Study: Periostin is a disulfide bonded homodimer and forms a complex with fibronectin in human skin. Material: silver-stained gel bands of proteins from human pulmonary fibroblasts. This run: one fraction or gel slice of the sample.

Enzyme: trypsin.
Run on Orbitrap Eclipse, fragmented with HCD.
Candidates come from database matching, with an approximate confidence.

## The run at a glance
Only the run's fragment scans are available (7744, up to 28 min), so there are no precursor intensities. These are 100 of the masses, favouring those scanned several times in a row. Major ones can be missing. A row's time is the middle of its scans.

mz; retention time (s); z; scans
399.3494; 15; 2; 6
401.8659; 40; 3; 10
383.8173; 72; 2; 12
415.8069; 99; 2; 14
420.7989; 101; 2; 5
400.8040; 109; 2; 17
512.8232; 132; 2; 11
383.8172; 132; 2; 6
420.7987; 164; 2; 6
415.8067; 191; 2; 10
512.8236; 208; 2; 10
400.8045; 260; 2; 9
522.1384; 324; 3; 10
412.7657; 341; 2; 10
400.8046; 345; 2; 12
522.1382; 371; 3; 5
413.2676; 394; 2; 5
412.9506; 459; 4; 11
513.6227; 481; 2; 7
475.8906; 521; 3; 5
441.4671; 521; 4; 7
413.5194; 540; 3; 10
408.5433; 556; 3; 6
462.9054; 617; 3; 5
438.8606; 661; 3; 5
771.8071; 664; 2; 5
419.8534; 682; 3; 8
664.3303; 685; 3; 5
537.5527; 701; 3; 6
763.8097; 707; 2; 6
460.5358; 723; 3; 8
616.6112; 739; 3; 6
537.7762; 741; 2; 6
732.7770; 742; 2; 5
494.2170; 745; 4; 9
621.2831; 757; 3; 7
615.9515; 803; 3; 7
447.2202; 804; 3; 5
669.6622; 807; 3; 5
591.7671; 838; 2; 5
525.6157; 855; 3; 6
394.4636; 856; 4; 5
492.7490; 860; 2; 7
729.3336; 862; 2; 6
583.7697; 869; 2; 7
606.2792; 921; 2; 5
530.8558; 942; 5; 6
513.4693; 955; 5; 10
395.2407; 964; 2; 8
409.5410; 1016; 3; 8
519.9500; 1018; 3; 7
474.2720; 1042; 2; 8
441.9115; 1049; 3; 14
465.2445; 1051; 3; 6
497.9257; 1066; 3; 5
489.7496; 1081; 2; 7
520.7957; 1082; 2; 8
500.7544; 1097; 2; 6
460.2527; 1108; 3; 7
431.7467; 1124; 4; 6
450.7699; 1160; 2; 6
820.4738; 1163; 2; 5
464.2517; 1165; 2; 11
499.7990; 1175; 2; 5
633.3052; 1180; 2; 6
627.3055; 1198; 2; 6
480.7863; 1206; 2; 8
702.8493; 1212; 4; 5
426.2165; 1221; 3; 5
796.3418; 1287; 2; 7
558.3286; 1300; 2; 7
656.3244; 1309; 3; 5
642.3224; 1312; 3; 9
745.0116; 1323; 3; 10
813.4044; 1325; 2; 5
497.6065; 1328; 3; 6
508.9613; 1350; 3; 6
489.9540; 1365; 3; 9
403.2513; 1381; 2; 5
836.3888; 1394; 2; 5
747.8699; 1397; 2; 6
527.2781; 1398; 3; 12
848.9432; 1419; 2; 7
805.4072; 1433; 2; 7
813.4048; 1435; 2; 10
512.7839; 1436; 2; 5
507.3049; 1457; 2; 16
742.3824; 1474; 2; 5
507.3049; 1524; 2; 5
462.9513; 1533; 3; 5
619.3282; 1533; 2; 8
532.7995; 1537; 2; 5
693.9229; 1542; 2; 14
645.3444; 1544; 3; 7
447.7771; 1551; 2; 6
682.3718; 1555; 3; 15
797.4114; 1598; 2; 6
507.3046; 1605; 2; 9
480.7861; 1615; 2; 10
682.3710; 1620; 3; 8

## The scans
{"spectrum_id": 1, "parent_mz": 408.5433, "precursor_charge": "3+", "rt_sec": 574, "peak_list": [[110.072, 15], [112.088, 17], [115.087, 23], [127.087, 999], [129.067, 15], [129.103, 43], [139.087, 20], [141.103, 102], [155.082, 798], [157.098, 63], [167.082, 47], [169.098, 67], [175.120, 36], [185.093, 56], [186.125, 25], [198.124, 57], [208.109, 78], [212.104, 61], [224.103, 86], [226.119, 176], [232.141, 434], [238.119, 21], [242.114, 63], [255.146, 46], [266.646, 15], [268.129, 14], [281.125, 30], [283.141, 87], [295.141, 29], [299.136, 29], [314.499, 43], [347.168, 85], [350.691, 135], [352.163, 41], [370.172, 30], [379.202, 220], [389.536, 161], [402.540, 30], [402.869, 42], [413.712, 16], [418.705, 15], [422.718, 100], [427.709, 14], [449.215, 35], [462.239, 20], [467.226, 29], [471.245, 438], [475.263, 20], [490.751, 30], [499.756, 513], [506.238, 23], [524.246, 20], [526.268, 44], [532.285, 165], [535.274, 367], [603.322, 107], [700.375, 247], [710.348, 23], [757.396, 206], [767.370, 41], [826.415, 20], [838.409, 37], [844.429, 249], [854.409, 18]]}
Matches:
1. GPAGPSGPAGKDGR [confident, 99%]
Ions assigned:
127.087 → a2
155.082 → b2
499.756 → y11 2+
471.245 → y10 2+
232.141 → y2
535.274 → y12 2+
844.429 → y9
700.375 → y7
379.202 → y8 2+
757.396 → y8
226.119 → b3
532.285 → y5
389.536 → y13 3+
350.691 → y7 2+
603.322 → y6
141.103 → int. PA-CO
422.718 → y9 2+
283.141 → b4
224.103 → int. GPS-H2O
347.168 → y3
208.109 → b3-H2O
169.098 → int. PA
242.114 → int. GPS
157.098 → int. PS-CO
198.124 → a3
185.093 → int. PS
167.082 → int. PS-H2O
255.146 → a4
526.268 → y12-H2O 2+
402.869 → precursor-NH3 3+
175.120 → y1
449.215 → b6-H2O
402.540 → precursor-H2O 3+
490.751 → y11-H2O 2+
467.226 → b6
299.136 → int. GPSG
186.125 → int. GK
506.238 → b7-H2O
826.415 → y9-H2O
475.263 → y4
524.246 → b7
462.239 → y10-H2O 2+
112.088 → imm. R-NH3
413.712 → y9-H2O 2+
266.646 → y5 2+
129.067 → int. AG

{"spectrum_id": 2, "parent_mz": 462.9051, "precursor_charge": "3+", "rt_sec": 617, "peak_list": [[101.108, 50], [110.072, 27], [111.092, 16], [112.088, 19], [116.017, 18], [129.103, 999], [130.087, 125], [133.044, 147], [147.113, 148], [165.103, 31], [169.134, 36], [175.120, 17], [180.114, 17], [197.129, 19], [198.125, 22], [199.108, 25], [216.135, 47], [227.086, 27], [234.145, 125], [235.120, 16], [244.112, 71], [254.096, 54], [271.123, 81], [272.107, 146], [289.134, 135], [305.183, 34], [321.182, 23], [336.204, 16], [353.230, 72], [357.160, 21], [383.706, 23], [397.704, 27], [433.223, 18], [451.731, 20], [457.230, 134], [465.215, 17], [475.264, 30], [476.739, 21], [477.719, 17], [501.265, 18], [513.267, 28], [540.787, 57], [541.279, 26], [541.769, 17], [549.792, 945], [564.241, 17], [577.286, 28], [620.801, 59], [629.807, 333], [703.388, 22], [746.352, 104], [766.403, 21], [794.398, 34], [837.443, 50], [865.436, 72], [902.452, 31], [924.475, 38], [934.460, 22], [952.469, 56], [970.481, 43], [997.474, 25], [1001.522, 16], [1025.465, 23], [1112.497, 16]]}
Matches:
1. KC[+57.0215]PVRPPSC[+57.0215]ASK [confident, 99%]
Ions assigned:
129.103 → y1-H2O
549.792 → y10 2+
629.807 → y11 2+
147.113 → y1
133.044 → imm. C(cam)
272.107 → b2-NH3
289.134 → b2
457.230 → precursor-NH3 3+
130.087 → y1-NH3
234.145 → y2
746.352 → y7
271.123 → b2-H2O
353.230 → int. PVR
620.801 → b11 2+
540.787 → y10-H2O 2+
101.108 → a1
216.135 → y2-H2O
169.134 → int. PV-CO
305.183 → y3
902.452 → y8
577.286 → b10 2+
541.279 → y10-NH3 2+
321.182 → b5 2+
357.160 → int. C[+57.0215]PV
451.731 → y8 2+
197.129 → int. PV
112.088 → imm. R-NH3
501.265 → y9 2+
465.215 → y4
541.769 → b9 2+
1001.522 → y9

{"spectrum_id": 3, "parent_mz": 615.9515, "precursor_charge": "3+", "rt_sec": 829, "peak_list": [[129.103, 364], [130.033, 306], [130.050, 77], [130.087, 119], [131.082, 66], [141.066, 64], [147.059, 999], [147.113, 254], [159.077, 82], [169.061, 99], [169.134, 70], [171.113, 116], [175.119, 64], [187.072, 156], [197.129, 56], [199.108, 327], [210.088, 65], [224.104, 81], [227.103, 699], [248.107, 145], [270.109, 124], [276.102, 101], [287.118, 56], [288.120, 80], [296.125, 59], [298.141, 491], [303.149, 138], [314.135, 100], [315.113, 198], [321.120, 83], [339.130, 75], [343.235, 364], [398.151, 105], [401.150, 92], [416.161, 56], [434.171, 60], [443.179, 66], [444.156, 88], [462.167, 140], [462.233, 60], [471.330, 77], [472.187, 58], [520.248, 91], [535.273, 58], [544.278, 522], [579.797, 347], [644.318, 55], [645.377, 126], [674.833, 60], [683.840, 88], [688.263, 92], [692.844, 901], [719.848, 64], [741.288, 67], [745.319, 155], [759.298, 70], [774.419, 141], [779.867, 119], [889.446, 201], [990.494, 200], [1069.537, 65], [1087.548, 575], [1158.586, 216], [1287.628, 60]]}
Matches:
1. SEAC[+71.0371]PAAHHHPTYEPK [doubtful, 35%]
Ions assigned:
692.844 → y12 2+
129.103 → y1-H2O
147.113 → y1
462.167 → b4
270.109 → b3-H2O
779.867 → y13 2+
130.087 → y1-NH3
520.248 → y13 3+
444.156 → b4-H2O
683.840 → y12-H2O 2+
288.120 → b3
434.171 → a4
1287.628 → y11
644.318 → y11 2+

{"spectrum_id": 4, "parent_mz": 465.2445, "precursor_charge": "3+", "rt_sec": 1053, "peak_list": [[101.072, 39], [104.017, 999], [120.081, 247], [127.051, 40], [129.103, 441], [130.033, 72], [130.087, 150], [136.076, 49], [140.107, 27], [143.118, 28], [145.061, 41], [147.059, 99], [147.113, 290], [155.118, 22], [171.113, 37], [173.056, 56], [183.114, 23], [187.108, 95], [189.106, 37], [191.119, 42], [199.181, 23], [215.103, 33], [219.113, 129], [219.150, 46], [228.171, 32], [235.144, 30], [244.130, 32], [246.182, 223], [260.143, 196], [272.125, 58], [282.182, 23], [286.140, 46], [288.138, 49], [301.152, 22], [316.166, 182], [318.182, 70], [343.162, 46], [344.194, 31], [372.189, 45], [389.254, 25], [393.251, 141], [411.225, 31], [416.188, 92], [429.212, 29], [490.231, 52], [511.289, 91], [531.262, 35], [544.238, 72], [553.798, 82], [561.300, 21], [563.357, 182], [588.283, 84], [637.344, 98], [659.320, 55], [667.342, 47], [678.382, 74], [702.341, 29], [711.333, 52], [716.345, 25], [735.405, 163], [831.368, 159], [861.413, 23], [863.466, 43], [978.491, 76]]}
Matches:
1. C[+71.0371]LKDGAGDVAFVK [leaning, 75%]
Ions assigned:
129.103 → y1-H2O
147.113 → y1
120.081 → imm. F
246.182 → y2
260.143 → a2
563.357 → y5
735.405 → y7
831.368 → b8
130.087 → y1-NH3
393.251 → y3
219.113 → int. AF
147.059 → a1
187.108 → int. DV-CO
416.188 → b8 2+
588.283 → b5
553.798 → y11 2+
978.491 → y10
678.382 → y6
318.182 → int. VAF
272.125 → int. GDV
173.056 → int. DG
659.320 → b6
288.138 → b2
343.162 → int. AGDV
286.140 → int. DVA
372.189 → int. KDGA
863.466 → y9
191.119 → int. AF-CO
145.061 → int. DG-CO
171.113 → int. VA
531.262 → b4
215.103 → int. DV
228.171 → y2-H2O
244.130 → int. KD
143.118 → int. VA-CO
716.345 → b7
282.182 → y5 2+
301.152 → int. KDG

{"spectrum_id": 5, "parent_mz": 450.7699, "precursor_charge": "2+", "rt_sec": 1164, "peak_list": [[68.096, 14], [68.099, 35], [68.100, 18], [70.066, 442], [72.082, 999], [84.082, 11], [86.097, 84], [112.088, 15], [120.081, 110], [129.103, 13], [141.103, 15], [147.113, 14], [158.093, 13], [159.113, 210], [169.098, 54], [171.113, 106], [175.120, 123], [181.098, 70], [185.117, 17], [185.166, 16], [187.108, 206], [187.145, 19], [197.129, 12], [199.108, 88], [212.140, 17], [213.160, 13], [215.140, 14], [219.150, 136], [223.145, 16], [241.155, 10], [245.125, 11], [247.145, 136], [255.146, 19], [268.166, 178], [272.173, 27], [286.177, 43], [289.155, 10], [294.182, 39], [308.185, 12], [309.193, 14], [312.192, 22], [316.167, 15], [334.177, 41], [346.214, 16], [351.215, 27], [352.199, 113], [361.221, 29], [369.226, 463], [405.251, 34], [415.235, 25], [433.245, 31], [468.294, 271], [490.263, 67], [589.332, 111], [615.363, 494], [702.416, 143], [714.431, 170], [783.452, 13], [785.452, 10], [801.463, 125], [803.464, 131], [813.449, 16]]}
Matches:
1. VSVFVPPR [confident, 99%]
Ions assigned:
72.082 → imm. V
615.363 → y5
369.226 → y3
70.066 → imm. P
468.294 → y4
159.113 → a2
187.108 → b2
268.166 → b3-H2O
714.431 → y6
247.145 → int. VF
219.150 → int. VF-CO
801.463 → y7
175.120 → y1
352.199 → y3-NH3
120.081 → imm. F
169.098 → b2-H2O
286.177 → b3
334.177 → int. SVF
294.182 → int. VPP
405.251 → a4
433.245 → b4
351.215 → y3-H2O
272.173 → y2
415.235 → b4-H2O
255.146 → y2-NH3
346.214 → int. VFV
112.088 → imm. R-NH3
316.167 → int. SVF-H2O
158.093 → y1-NH3
783.452 → y7-H2O
197.129 → int. VP
308.185 → y5 2+

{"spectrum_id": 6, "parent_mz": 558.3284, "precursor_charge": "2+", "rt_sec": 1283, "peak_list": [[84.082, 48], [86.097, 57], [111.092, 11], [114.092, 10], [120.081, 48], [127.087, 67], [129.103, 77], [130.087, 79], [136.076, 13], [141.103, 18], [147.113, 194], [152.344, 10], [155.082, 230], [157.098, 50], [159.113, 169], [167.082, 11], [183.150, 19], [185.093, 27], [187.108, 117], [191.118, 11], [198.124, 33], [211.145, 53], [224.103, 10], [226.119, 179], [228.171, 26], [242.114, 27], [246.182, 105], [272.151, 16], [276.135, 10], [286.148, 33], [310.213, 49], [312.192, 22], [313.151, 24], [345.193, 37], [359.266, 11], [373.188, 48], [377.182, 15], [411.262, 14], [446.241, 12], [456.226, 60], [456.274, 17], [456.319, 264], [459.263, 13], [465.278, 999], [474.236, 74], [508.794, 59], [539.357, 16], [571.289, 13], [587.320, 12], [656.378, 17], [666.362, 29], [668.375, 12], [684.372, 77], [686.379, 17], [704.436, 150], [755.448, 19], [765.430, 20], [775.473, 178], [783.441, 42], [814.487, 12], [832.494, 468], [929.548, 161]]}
Matches:
1. VSPGAFTPLVK [confident, 99%]
Ions assigned:
465.278 → y9 2+
832.494 → y8
456.319 → y4
155.082 → int. PG
147.113 → y1
226.119 → int. PGA
775.473 → y7
159.113 → a2
929.548 → y9
704.436 → y6
187.108 → b2
246.182 → y2
130.087 → y1-NH3
129.103 → y1-H2O
474.236 → int. PGAFT
127.087 → int. PG-CO
508.794 → y10 2+
86.097 → imm. L/I
211.145 → int. PL
157.098 → int. SP-CO
310.213 → int. PLV
120.081 → imm. F
373.188 → int. PGAF
84.082 → imm. K-NH3
185.093 → int. SP
242.114 → int. SPG
228.171 → y2-H2O
313.151 → int. SPGA
312.192 → int. TPL
183.150 → int. PL-CO
456.274 → y9-H2O 2+
539.357 → y5-H2O
377.182 → int. GAFT
411.262 → int. TPLV
571.289 → int. PGAFTP
459.263 → int. FTPL
814.487 → y8-H2O
359.266 → y3
167.082 → int. SP-H2O
276.135 → int. GAF
224.103 → int. SPG-H2O

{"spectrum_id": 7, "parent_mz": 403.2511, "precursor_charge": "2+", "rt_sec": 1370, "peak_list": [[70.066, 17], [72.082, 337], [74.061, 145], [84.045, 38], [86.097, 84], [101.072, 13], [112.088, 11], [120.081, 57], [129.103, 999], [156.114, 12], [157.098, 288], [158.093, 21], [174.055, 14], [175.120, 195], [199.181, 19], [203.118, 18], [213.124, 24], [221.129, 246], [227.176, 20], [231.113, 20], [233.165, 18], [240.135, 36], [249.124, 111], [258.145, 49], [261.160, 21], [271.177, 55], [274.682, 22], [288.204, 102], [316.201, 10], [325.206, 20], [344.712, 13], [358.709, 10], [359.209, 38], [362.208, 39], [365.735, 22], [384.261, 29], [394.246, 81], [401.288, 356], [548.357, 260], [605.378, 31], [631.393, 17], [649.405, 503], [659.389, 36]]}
Matches:
1. GVTFLLR [confident, 99%]
Ions assigned:
129.103 → a2
649.405 → y5
401.288 → y3
72.082 → imm. V
157.098 → b2
548.357 → y4
221.129 → int. TF-CO
175.120 → y1
74.061 → imm. T
249.124 → int. TF
288.204 → y2
86.097 → imm. L/I
394.246 → precursor-H2O 2+
120.081 → imm. F
271.177 → y2-NH3
258.145 → b3
362.208 → int. TFL
240.135 → b3-H2O
384.261 → y3-NH3
365.735 → y6-H2O 2+
274.682 → y4 2+
158.093 → y1-NH3
261.160 → int. FL
231.113 → int. TF-H2O
227.176 → int. LL
325.206 → y5 2+
199.181 → int. LL-CO
233.165 → int. FL-CO
112.088 → imm. R-NH3
316.201 → y5-H2O 2+

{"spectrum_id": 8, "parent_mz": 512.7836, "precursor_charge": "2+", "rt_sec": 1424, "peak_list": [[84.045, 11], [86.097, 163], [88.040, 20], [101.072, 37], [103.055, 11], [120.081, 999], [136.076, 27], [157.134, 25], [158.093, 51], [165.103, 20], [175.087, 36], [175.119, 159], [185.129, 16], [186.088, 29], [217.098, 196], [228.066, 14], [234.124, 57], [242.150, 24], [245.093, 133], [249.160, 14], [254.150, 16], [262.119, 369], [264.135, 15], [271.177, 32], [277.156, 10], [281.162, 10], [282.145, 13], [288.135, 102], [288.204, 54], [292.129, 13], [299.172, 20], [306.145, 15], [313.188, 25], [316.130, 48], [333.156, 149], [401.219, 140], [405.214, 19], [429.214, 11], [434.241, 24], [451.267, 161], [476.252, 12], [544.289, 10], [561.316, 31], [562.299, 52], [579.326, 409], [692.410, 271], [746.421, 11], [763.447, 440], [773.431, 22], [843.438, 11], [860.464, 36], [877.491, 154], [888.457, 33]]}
Matches:
1. FNALQYLR [confident, 99%]
Ions assigned:
120.081 → imm. F
763.447 → y6
579.326 → y4
262.119 → b2
692.410 → y5
86.097 → imm. L/I
451.267 → y3
175.119 → y1
877.491 → y7
333.156 → b3
245.093 → b2-NH3
234.124 → a2
288.204 → y2
562.299 → y4-NH3
158.093 → y1-NH3
316.130 → b3-NH3
101.072 → imm. Q
860.464 → y7-NH3
271.177 → y2-NH3
561.316 → y4-H2O
186.088 → int. NA
136.076 → imm. Y
157.134 → int. AL-CO
313.188 → int. ALQ
242.150 → int. LQ
434.241 → y3-NH3
299.172 → int. NAL
405.214 → int. LQY
185.129 → int. AL
264.135 → int. QY-CO
249.160 → int. YL-CO
292.129 → int. QY
476.252 → int. ALQY
84.045 → imm. Q-NH3
746.421 → y6-NH3
429.214 → b4-NH3
277.156 → int. YL

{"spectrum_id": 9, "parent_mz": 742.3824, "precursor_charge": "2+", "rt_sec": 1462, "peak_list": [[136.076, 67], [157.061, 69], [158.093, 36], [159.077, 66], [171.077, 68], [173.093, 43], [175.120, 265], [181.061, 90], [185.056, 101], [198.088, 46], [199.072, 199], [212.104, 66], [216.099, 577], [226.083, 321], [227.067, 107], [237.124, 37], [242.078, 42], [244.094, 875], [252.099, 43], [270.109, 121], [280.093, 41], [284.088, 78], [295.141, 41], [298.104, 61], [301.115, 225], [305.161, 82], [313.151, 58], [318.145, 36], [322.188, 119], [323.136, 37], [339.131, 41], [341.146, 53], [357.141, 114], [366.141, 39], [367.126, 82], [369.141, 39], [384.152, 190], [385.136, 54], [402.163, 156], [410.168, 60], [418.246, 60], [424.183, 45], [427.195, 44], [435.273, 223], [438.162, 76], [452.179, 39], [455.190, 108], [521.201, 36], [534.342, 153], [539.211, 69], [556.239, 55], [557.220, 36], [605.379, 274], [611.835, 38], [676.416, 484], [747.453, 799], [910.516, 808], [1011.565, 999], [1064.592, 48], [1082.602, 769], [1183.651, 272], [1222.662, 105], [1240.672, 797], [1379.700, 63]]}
Matches:
1. NEGTATYAAAVLFR [confident, 99%]
Ions assigned:
1011.565 → y9
244.094 → b2
910.516 → y8
747.453 → y7
1240.672 → y12
1082.602 → y10
216.099 → a2
676.416 → y6
226.083 → b2-H2O
605.379 → y5
1183.651 → y11
175.120 → y1
301.115 → b3
435.273 → y3
384.152 → b4-H2O
402.163 → b4
534.342 → y4
322.188 → y2
455.190 → b5-H2O
227.067 → b2-NH3
1222.662 → y12-H2O
305.161 → y2-NH3
284.088 → b3-NH3
136.076 → imm. Y
159.077 → int. GT
418.246 → y3-NH3
556.239 → b6-H2O
385.136 → b4-NH3
1064.592 → y10-H2O
173.093 → int. TA
611.835 → y12-H2O 2+
158.093 → y1-NH3
557.220 → b6-NH3

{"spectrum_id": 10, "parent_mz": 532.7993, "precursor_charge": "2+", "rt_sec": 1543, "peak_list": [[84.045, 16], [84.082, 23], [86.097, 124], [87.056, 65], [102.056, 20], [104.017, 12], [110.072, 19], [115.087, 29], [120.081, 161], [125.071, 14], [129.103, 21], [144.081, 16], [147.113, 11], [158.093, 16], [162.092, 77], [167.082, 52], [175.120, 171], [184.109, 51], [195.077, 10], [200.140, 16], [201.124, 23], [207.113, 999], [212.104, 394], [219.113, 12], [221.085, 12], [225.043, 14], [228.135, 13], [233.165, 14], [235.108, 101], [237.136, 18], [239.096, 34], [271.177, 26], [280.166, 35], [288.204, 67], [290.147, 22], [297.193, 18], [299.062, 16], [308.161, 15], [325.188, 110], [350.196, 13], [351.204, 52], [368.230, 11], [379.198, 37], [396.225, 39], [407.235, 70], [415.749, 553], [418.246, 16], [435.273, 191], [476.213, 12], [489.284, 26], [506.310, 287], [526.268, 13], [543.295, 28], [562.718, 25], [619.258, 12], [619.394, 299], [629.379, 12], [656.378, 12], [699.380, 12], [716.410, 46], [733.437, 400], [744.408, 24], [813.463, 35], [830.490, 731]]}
Matches:
1. SFPNLAFIR [confident, 99%]
Ions assigned:
207.113 → a2
830.490 → y7
415.749 → y7 2+
733.437 → y6
212.104 → int. PN
619.394 → y5
506.310 → y4
435.273 → y3
175.120 → y1
120.081 → imm. F
86.097 → imm. L/I
325.188 → int. PNL
235.108 → b2
407.235 → y7-NH3 2+
288.204 → y2
87.056 → imm. N
184.109 → int. PN-CO
716.410 → y6-NH3
396.225 → int. PNLA
813.463 → y7-NH3
543.295 → int. PNLAF
489.284 → y8 2+
271.177 → y2-NH3
418.246 → y3-NH3
200.140 → int. NL-CO
158.093 → y1-NH3
228.135 → int. NL
656.378 → int. PNLAFI
219.113 → int. AF

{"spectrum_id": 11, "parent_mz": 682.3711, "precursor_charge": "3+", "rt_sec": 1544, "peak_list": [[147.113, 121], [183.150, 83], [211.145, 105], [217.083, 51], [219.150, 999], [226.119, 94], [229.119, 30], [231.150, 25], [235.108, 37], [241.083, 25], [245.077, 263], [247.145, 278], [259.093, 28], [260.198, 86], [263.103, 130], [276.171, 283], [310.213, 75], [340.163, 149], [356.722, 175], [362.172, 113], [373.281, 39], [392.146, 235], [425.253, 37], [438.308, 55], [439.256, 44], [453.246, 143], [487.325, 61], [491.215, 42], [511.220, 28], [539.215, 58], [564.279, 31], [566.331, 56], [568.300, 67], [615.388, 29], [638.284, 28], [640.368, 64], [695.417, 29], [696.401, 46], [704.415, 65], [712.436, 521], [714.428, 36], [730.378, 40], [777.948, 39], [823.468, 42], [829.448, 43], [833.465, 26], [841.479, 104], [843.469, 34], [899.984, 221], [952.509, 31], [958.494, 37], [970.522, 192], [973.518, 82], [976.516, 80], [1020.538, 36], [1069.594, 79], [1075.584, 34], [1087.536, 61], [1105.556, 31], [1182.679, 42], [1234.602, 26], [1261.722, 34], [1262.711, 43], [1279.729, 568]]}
Matches:
1. VFDEFKPLVEEPQNLIK [confident, 99%]
Ions assigned:
219.150 → a2
1279.729 → y11
712.436 → y6
276.171 → int. FK
247.145 → b2
245.077 → int. DE
392.146 → int. FDE
899.984 → y15 2+
970.522 → y8
356.722 → y6 2+
340.163 → int. PQN
453.246 → int. PQNL
263.103 → int. FD
147.113 → y1
362.172 → b3
211.145 → int. PL
841.479 → y7
226.119 → int. PQ
260.198 → y2
183.150 → int. PL-CO
973.518 → y16 2+
976.516 → b8
1069.594 → y9
310.213 → int. PLV
568.300 → int. PLVEE
704.415 → y12 2+
640.368 → y11 2+
487.325 → y4
539.215 → int. FDEF
566.331 → int. PQNLI
438.308 → int. KPLV
217.083 → int. DE-CO
439.256 → int. PLVE
1262.711 → y11-NH3
1182.679 → y10
491.215 → b4
823.468 → y7-H2O
373.281 → y3
777.948 → y13 2+
235.108 → int. FD-CO
1261.722 → y11-H2O
1075.584 → b9
952.509 → y8-H2O
229.119 → int. VE
615.388 → y5
695.417 → y6-NH3
638.284 → b5
259.093 → int. EE
833.465 → y14-H2O 2+
241.083 → int. EE-H2O

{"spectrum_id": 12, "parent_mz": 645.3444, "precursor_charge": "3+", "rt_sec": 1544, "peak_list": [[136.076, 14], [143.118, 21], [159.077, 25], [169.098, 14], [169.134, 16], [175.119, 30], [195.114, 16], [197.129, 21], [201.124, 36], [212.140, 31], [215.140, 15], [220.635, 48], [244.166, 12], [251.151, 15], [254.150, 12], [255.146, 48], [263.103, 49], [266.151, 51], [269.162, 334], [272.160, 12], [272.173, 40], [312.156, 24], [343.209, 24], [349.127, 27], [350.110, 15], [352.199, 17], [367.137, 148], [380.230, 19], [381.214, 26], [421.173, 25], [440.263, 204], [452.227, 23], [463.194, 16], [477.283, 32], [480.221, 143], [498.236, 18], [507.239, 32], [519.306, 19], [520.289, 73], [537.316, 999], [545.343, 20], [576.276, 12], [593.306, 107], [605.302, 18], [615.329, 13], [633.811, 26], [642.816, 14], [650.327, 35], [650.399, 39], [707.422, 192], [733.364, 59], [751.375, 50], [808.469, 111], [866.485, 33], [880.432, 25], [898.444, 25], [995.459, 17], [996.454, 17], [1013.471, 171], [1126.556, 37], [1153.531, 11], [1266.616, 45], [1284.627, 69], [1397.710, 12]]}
Matches:
1. DNHLLGTFDLTGIPPAPR [confident, 99%]
Ions assigned:
537.316 → y5
269.162 → y5 2+
440.263 → y4
707.422 → y7
1013.471 → b9
367.137 → b3
480.221 → b4
808.469 → y8
593.306 → b5
520.289 → y5-NH3
1284.627 → b12
733.364 → b7-H2O
266.151 → int. PPA
751.375 → b7
263.103 → int. FD
220.635 → y4 2+
255.146 → y2-NH3
1266.616 → b12-H2O
272.173 → y2
650.399 → y6
1126.556 → b10
650.327 → b6
507.239 → b9 2+
175.119 → y1
349.127 → b3-H2O
633.811 → b12-H2O 2+
159.077 → int. GT
898.444 → b8
421.173 → int. GTFD
880.432 → b8-H2O
343.209 → y3
452.227 → a4
197.129 → int. LT-H2O
498.236 → b9-H2O 2+
605.302 → b11-H2O 2+
996.454 → b9-H2O isotope
995.459 → b9-H2O
463.194 → b4-NH3
195.114 → int. PP
350.110 → b3-NH3
251.151 → int. HL
215.140 → int. LT
169.098 → int. PA
642.816 → b12 2+
272.160 → int. LGT
1397.710 → b13
576.276 → b5-NH3
254.150 → int. LGT-H2O

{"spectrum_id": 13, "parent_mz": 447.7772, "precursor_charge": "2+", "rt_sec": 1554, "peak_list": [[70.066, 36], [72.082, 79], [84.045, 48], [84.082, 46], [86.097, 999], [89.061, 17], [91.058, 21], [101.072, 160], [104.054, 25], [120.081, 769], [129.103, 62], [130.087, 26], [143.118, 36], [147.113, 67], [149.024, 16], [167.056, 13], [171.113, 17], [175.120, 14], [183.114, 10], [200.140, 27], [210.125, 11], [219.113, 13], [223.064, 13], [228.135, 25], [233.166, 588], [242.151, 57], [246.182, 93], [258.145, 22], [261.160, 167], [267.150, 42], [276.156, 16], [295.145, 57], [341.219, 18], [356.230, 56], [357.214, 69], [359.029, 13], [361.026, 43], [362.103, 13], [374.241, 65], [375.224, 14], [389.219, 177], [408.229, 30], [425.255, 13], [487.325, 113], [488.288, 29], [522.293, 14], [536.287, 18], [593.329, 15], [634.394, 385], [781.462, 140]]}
Matches:
1. LFFLQVK [confident, 99%]
Ions assigned:
86.097 → imm. L/I
120.081 → imm. F
233.166 → a2
634.394 → y5
389.219 → int. FLQ
261.160 → b2
101.072 → imm. Q
781.462 → y6
487.325 → y4
246.182 → y2
72.082 → imm. V
357.214 → y3-NH3
147.113 → y1
374.241 → y3
129.103 → y1-H2O
295.145 → int. FF
242.151 → int. LQ
356.230 → y3-H2O
84.045 → imm. Q-NH3
84.082 → imm. K-NH3
267.150 → int. FF-CO
408.229 → b3
488.288 → int. FLQV
200.140 → int. QV-CO
130.087 → y1-NH3
228.135 → int. QV
341.219 → int. LQV
536.287 → int. FFLQ

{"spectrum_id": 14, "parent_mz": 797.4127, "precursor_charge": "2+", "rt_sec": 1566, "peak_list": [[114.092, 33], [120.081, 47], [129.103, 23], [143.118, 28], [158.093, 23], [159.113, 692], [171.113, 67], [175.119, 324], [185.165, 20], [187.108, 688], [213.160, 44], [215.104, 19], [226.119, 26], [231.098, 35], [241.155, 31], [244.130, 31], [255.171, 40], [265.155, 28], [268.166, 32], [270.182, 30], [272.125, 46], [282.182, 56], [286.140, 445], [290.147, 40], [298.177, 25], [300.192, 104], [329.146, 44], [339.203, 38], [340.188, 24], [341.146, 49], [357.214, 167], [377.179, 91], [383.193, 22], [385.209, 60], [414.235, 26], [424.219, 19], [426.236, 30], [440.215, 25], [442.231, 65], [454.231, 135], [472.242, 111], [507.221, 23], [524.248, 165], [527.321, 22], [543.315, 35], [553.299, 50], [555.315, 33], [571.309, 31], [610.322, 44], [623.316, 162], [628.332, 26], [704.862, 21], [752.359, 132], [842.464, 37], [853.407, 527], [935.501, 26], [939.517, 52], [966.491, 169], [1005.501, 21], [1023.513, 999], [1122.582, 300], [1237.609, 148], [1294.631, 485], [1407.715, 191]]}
Matches:
1. SVLGDVGITEVFSDR [confident, 99%]
Ions assigned:
1023.513 → y9
159.113 → a2
187.108 → b2
853.407 → y7
1294.631 → y12
286.140 → int. LGD
175.119 → y1
1122.582 → y10
1407.715 → y13
966.491 → y8
357.214 → b4
524.248 → y4
623.316 → y5
1237.609 → y11
454.231 → b5-H2O
752.359 → y6
472.242 → b5
300.192 → b3
377.179 → y3
171.113 → int. LG
385.209 → int. VLGD
282.182 → b3-H2O
553.299 → b6-H2O
120.081 → imm. F
272.125 → int. GDV
329.146 → int. GDVG
610.322 → b7-H2O
213.160 → int. VL
290.147 → y2
339.203 → b4-H2O
842.464 → b9
543.315 → a6
231.098 → int. TE
571.309 → b6
270.182 → int. VLG
143.118 → int. LG-CO
628.332 → b7
158.093 → y1-NH3
507.221 → y4-NH3
1005.501 → y9-H2O
185.165 → int. VL-CO
215.104 → int. DV

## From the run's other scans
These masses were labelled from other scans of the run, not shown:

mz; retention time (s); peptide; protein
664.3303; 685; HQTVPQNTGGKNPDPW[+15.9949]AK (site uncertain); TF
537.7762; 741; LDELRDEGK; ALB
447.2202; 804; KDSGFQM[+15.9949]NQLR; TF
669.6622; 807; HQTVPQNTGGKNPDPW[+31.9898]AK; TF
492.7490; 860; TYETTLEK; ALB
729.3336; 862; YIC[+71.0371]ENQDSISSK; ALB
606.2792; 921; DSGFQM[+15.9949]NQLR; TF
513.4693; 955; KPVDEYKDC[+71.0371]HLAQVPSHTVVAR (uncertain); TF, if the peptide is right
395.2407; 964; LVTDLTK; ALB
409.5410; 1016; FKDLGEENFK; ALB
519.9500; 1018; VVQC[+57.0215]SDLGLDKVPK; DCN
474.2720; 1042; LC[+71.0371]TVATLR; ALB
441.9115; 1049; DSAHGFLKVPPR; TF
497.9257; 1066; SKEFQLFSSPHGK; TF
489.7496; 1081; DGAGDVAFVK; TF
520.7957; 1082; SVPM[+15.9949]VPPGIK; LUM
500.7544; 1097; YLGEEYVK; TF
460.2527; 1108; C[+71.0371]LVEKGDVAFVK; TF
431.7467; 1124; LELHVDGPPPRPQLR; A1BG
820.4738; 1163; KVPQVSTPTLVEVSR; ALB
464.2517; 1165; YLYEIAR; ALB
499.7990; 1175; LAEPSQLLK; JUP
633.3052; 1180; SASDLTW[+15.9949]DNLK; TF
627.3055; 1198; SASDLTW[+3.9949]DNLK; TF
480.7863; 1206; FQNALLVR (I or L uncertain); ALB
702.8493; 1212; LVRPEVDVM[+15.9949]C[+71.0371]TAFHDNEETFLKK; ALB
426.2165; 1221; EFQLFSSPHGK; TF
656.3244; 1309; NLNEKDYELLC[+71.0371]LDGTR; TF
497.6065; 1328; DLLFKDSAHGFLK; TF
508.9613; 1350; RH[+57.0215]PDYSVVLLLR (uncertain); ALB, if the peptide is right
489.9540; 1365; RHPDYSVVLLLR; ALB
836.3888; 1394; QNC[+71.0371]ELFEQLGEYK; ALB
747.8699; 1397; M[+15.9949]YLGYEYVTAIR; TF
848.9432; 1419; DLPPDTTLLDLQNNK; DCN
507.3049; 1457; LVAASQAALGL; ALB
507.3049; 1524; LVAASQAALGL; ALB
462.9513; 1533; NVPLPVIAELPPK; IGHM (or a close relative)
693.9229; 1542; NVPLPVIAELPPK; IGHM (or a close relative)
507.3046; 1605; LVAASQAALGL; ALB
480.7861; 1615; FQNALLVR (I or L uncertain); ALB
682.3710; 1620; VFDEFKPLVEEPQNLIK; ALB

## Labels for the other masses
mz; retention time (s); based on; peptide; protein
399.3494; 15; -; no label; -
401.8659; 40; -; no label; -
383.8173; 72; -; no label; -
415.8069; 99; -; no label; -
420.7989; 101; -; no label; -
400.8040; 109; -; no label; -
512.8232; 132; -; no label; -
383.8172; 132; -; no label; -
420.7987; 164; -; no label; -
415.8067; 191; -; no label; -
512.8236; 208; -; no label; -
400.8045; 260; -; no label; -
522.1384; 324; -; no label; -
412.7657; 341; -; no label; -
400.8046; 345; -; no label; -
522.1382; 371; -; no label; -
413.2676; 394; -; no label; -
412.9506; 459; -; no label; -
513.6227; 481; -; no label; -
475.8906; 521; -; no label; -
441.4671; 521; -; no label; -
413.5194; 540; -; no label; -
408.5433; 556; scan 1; GPAGPSGPAGKDGR; COL1A2
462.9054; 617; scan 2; KC[+57.0215]PVRPPSC[+57.0215]ASK; PKP1
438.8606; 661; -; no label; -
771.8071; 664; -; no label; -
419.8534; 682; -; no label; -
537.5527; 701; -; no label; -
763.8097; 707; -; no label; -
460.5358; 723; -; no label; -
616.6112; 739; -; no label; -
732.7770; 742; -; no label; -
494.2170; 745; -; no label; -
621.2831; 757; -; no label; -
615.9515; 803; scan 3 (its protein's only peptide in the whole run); SEAC[+71.0371]PAAHHHPTYEPK (only a guess); CD164L2, if the peptide is right (rests on one peptide)
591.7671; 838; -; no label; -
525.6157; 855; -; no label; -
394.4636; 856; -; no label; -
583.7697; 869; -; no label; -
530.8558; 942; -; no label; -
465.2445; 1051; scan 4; C[+71.0371]LKDGAGDVAFVK (uncertain); TF, if the peptide is right
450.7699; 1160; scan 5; VSVFVPPR; IGHM (or a close relative)
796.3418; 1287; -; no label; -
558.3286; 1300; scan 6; VSPGAFTPLVK; DCN
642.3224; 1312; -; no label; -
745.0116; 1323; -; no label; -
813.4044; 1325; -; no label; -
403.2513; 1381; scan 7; GVTFLLR; A1BG
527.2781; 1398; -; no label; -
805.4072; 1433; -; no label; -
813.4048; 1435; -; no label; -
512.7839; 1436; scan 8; FNALQYLR; LUM
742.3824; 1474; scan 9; NEGTATYAAAVLFR; JUP
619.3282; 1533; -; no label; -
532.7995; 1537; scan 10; SFPNLAFIR; PRELP
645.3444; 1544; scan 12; DNHLLGTFDLTGIPPAPR; HSPA5
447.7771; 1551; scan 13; LFFLQVK; EZR (or a close relative)
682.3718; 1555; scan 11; VFDEFKPLVEEPQNLIK; ALB
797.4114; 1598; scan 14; SVLGDVGITEVFSDR; SERPINA1 of Bos taurus, a contaminant

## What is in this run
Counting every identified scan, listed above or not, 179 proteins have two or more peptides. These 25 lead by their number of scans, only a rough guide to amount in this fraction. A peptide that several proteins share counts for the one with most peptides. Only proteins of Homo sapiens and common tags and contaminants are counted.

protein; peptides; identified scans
Albumin (ALB, P02768); 65; 506
Serotransferrin (TF, P02787); 76; 400
Junction plakoglobin (JUP, P14923); 36; 137
Plakophilin-1 (PKP1, Q13835); 54; 113
Collagen alpha-3(VI) chain (COL6A3, P12111); 54; 78
Immunoglobulin heavy constant mu (IGHM, P01871); 20; 74
Coagulation factor XIII A chain (F13A1, P00488); 31; 71
Endoplasmic reticulum chaperone BiP (HSPA5, P11021); 35; 69
Collagen alpha-2(I) chain (COL1A2, P08123); 29; 66
Ezrin (EZR, P15311); 37; 64
Complement C3 (C3, P01024); 32; 62
Decorin (DCN, P07585); 17; 61
Gelsolin (GSN, P06396); 26; 59
Trypsin (P00761, Sus scrofa), a common contaminant; 5; 54
Keratin, type II cytoskeletal 1 (KRT1, P04264), a common contaminant; 31; 49
Lumican (LUM, P51884); 13; 49
Periostin (POSTN, Q15063); 30; 44
Suprabasin (SBSN, Q6UWP8); 20; 41
Calpain-1 catalytic subunit (CAPN1, P07384); 21; 39
Protein 4.1 (EPB41, P11171); 23; 36
Alpha-1B-glycoprotein (A1BG, P04217); 10; 36
Collagen alpha-1(I) chain (COL1A1, P02452); 17; 35
Plakophilin-3 (PKP3, Q9Y446); 26; 34
Alpha-1-antiproteinase (SERPINA1, P34955, Bos taurus), a common contaminant; 16; 32
Programmed cell death 6-interacting protein (PDCD6IP, Q8WUM4); 26; 30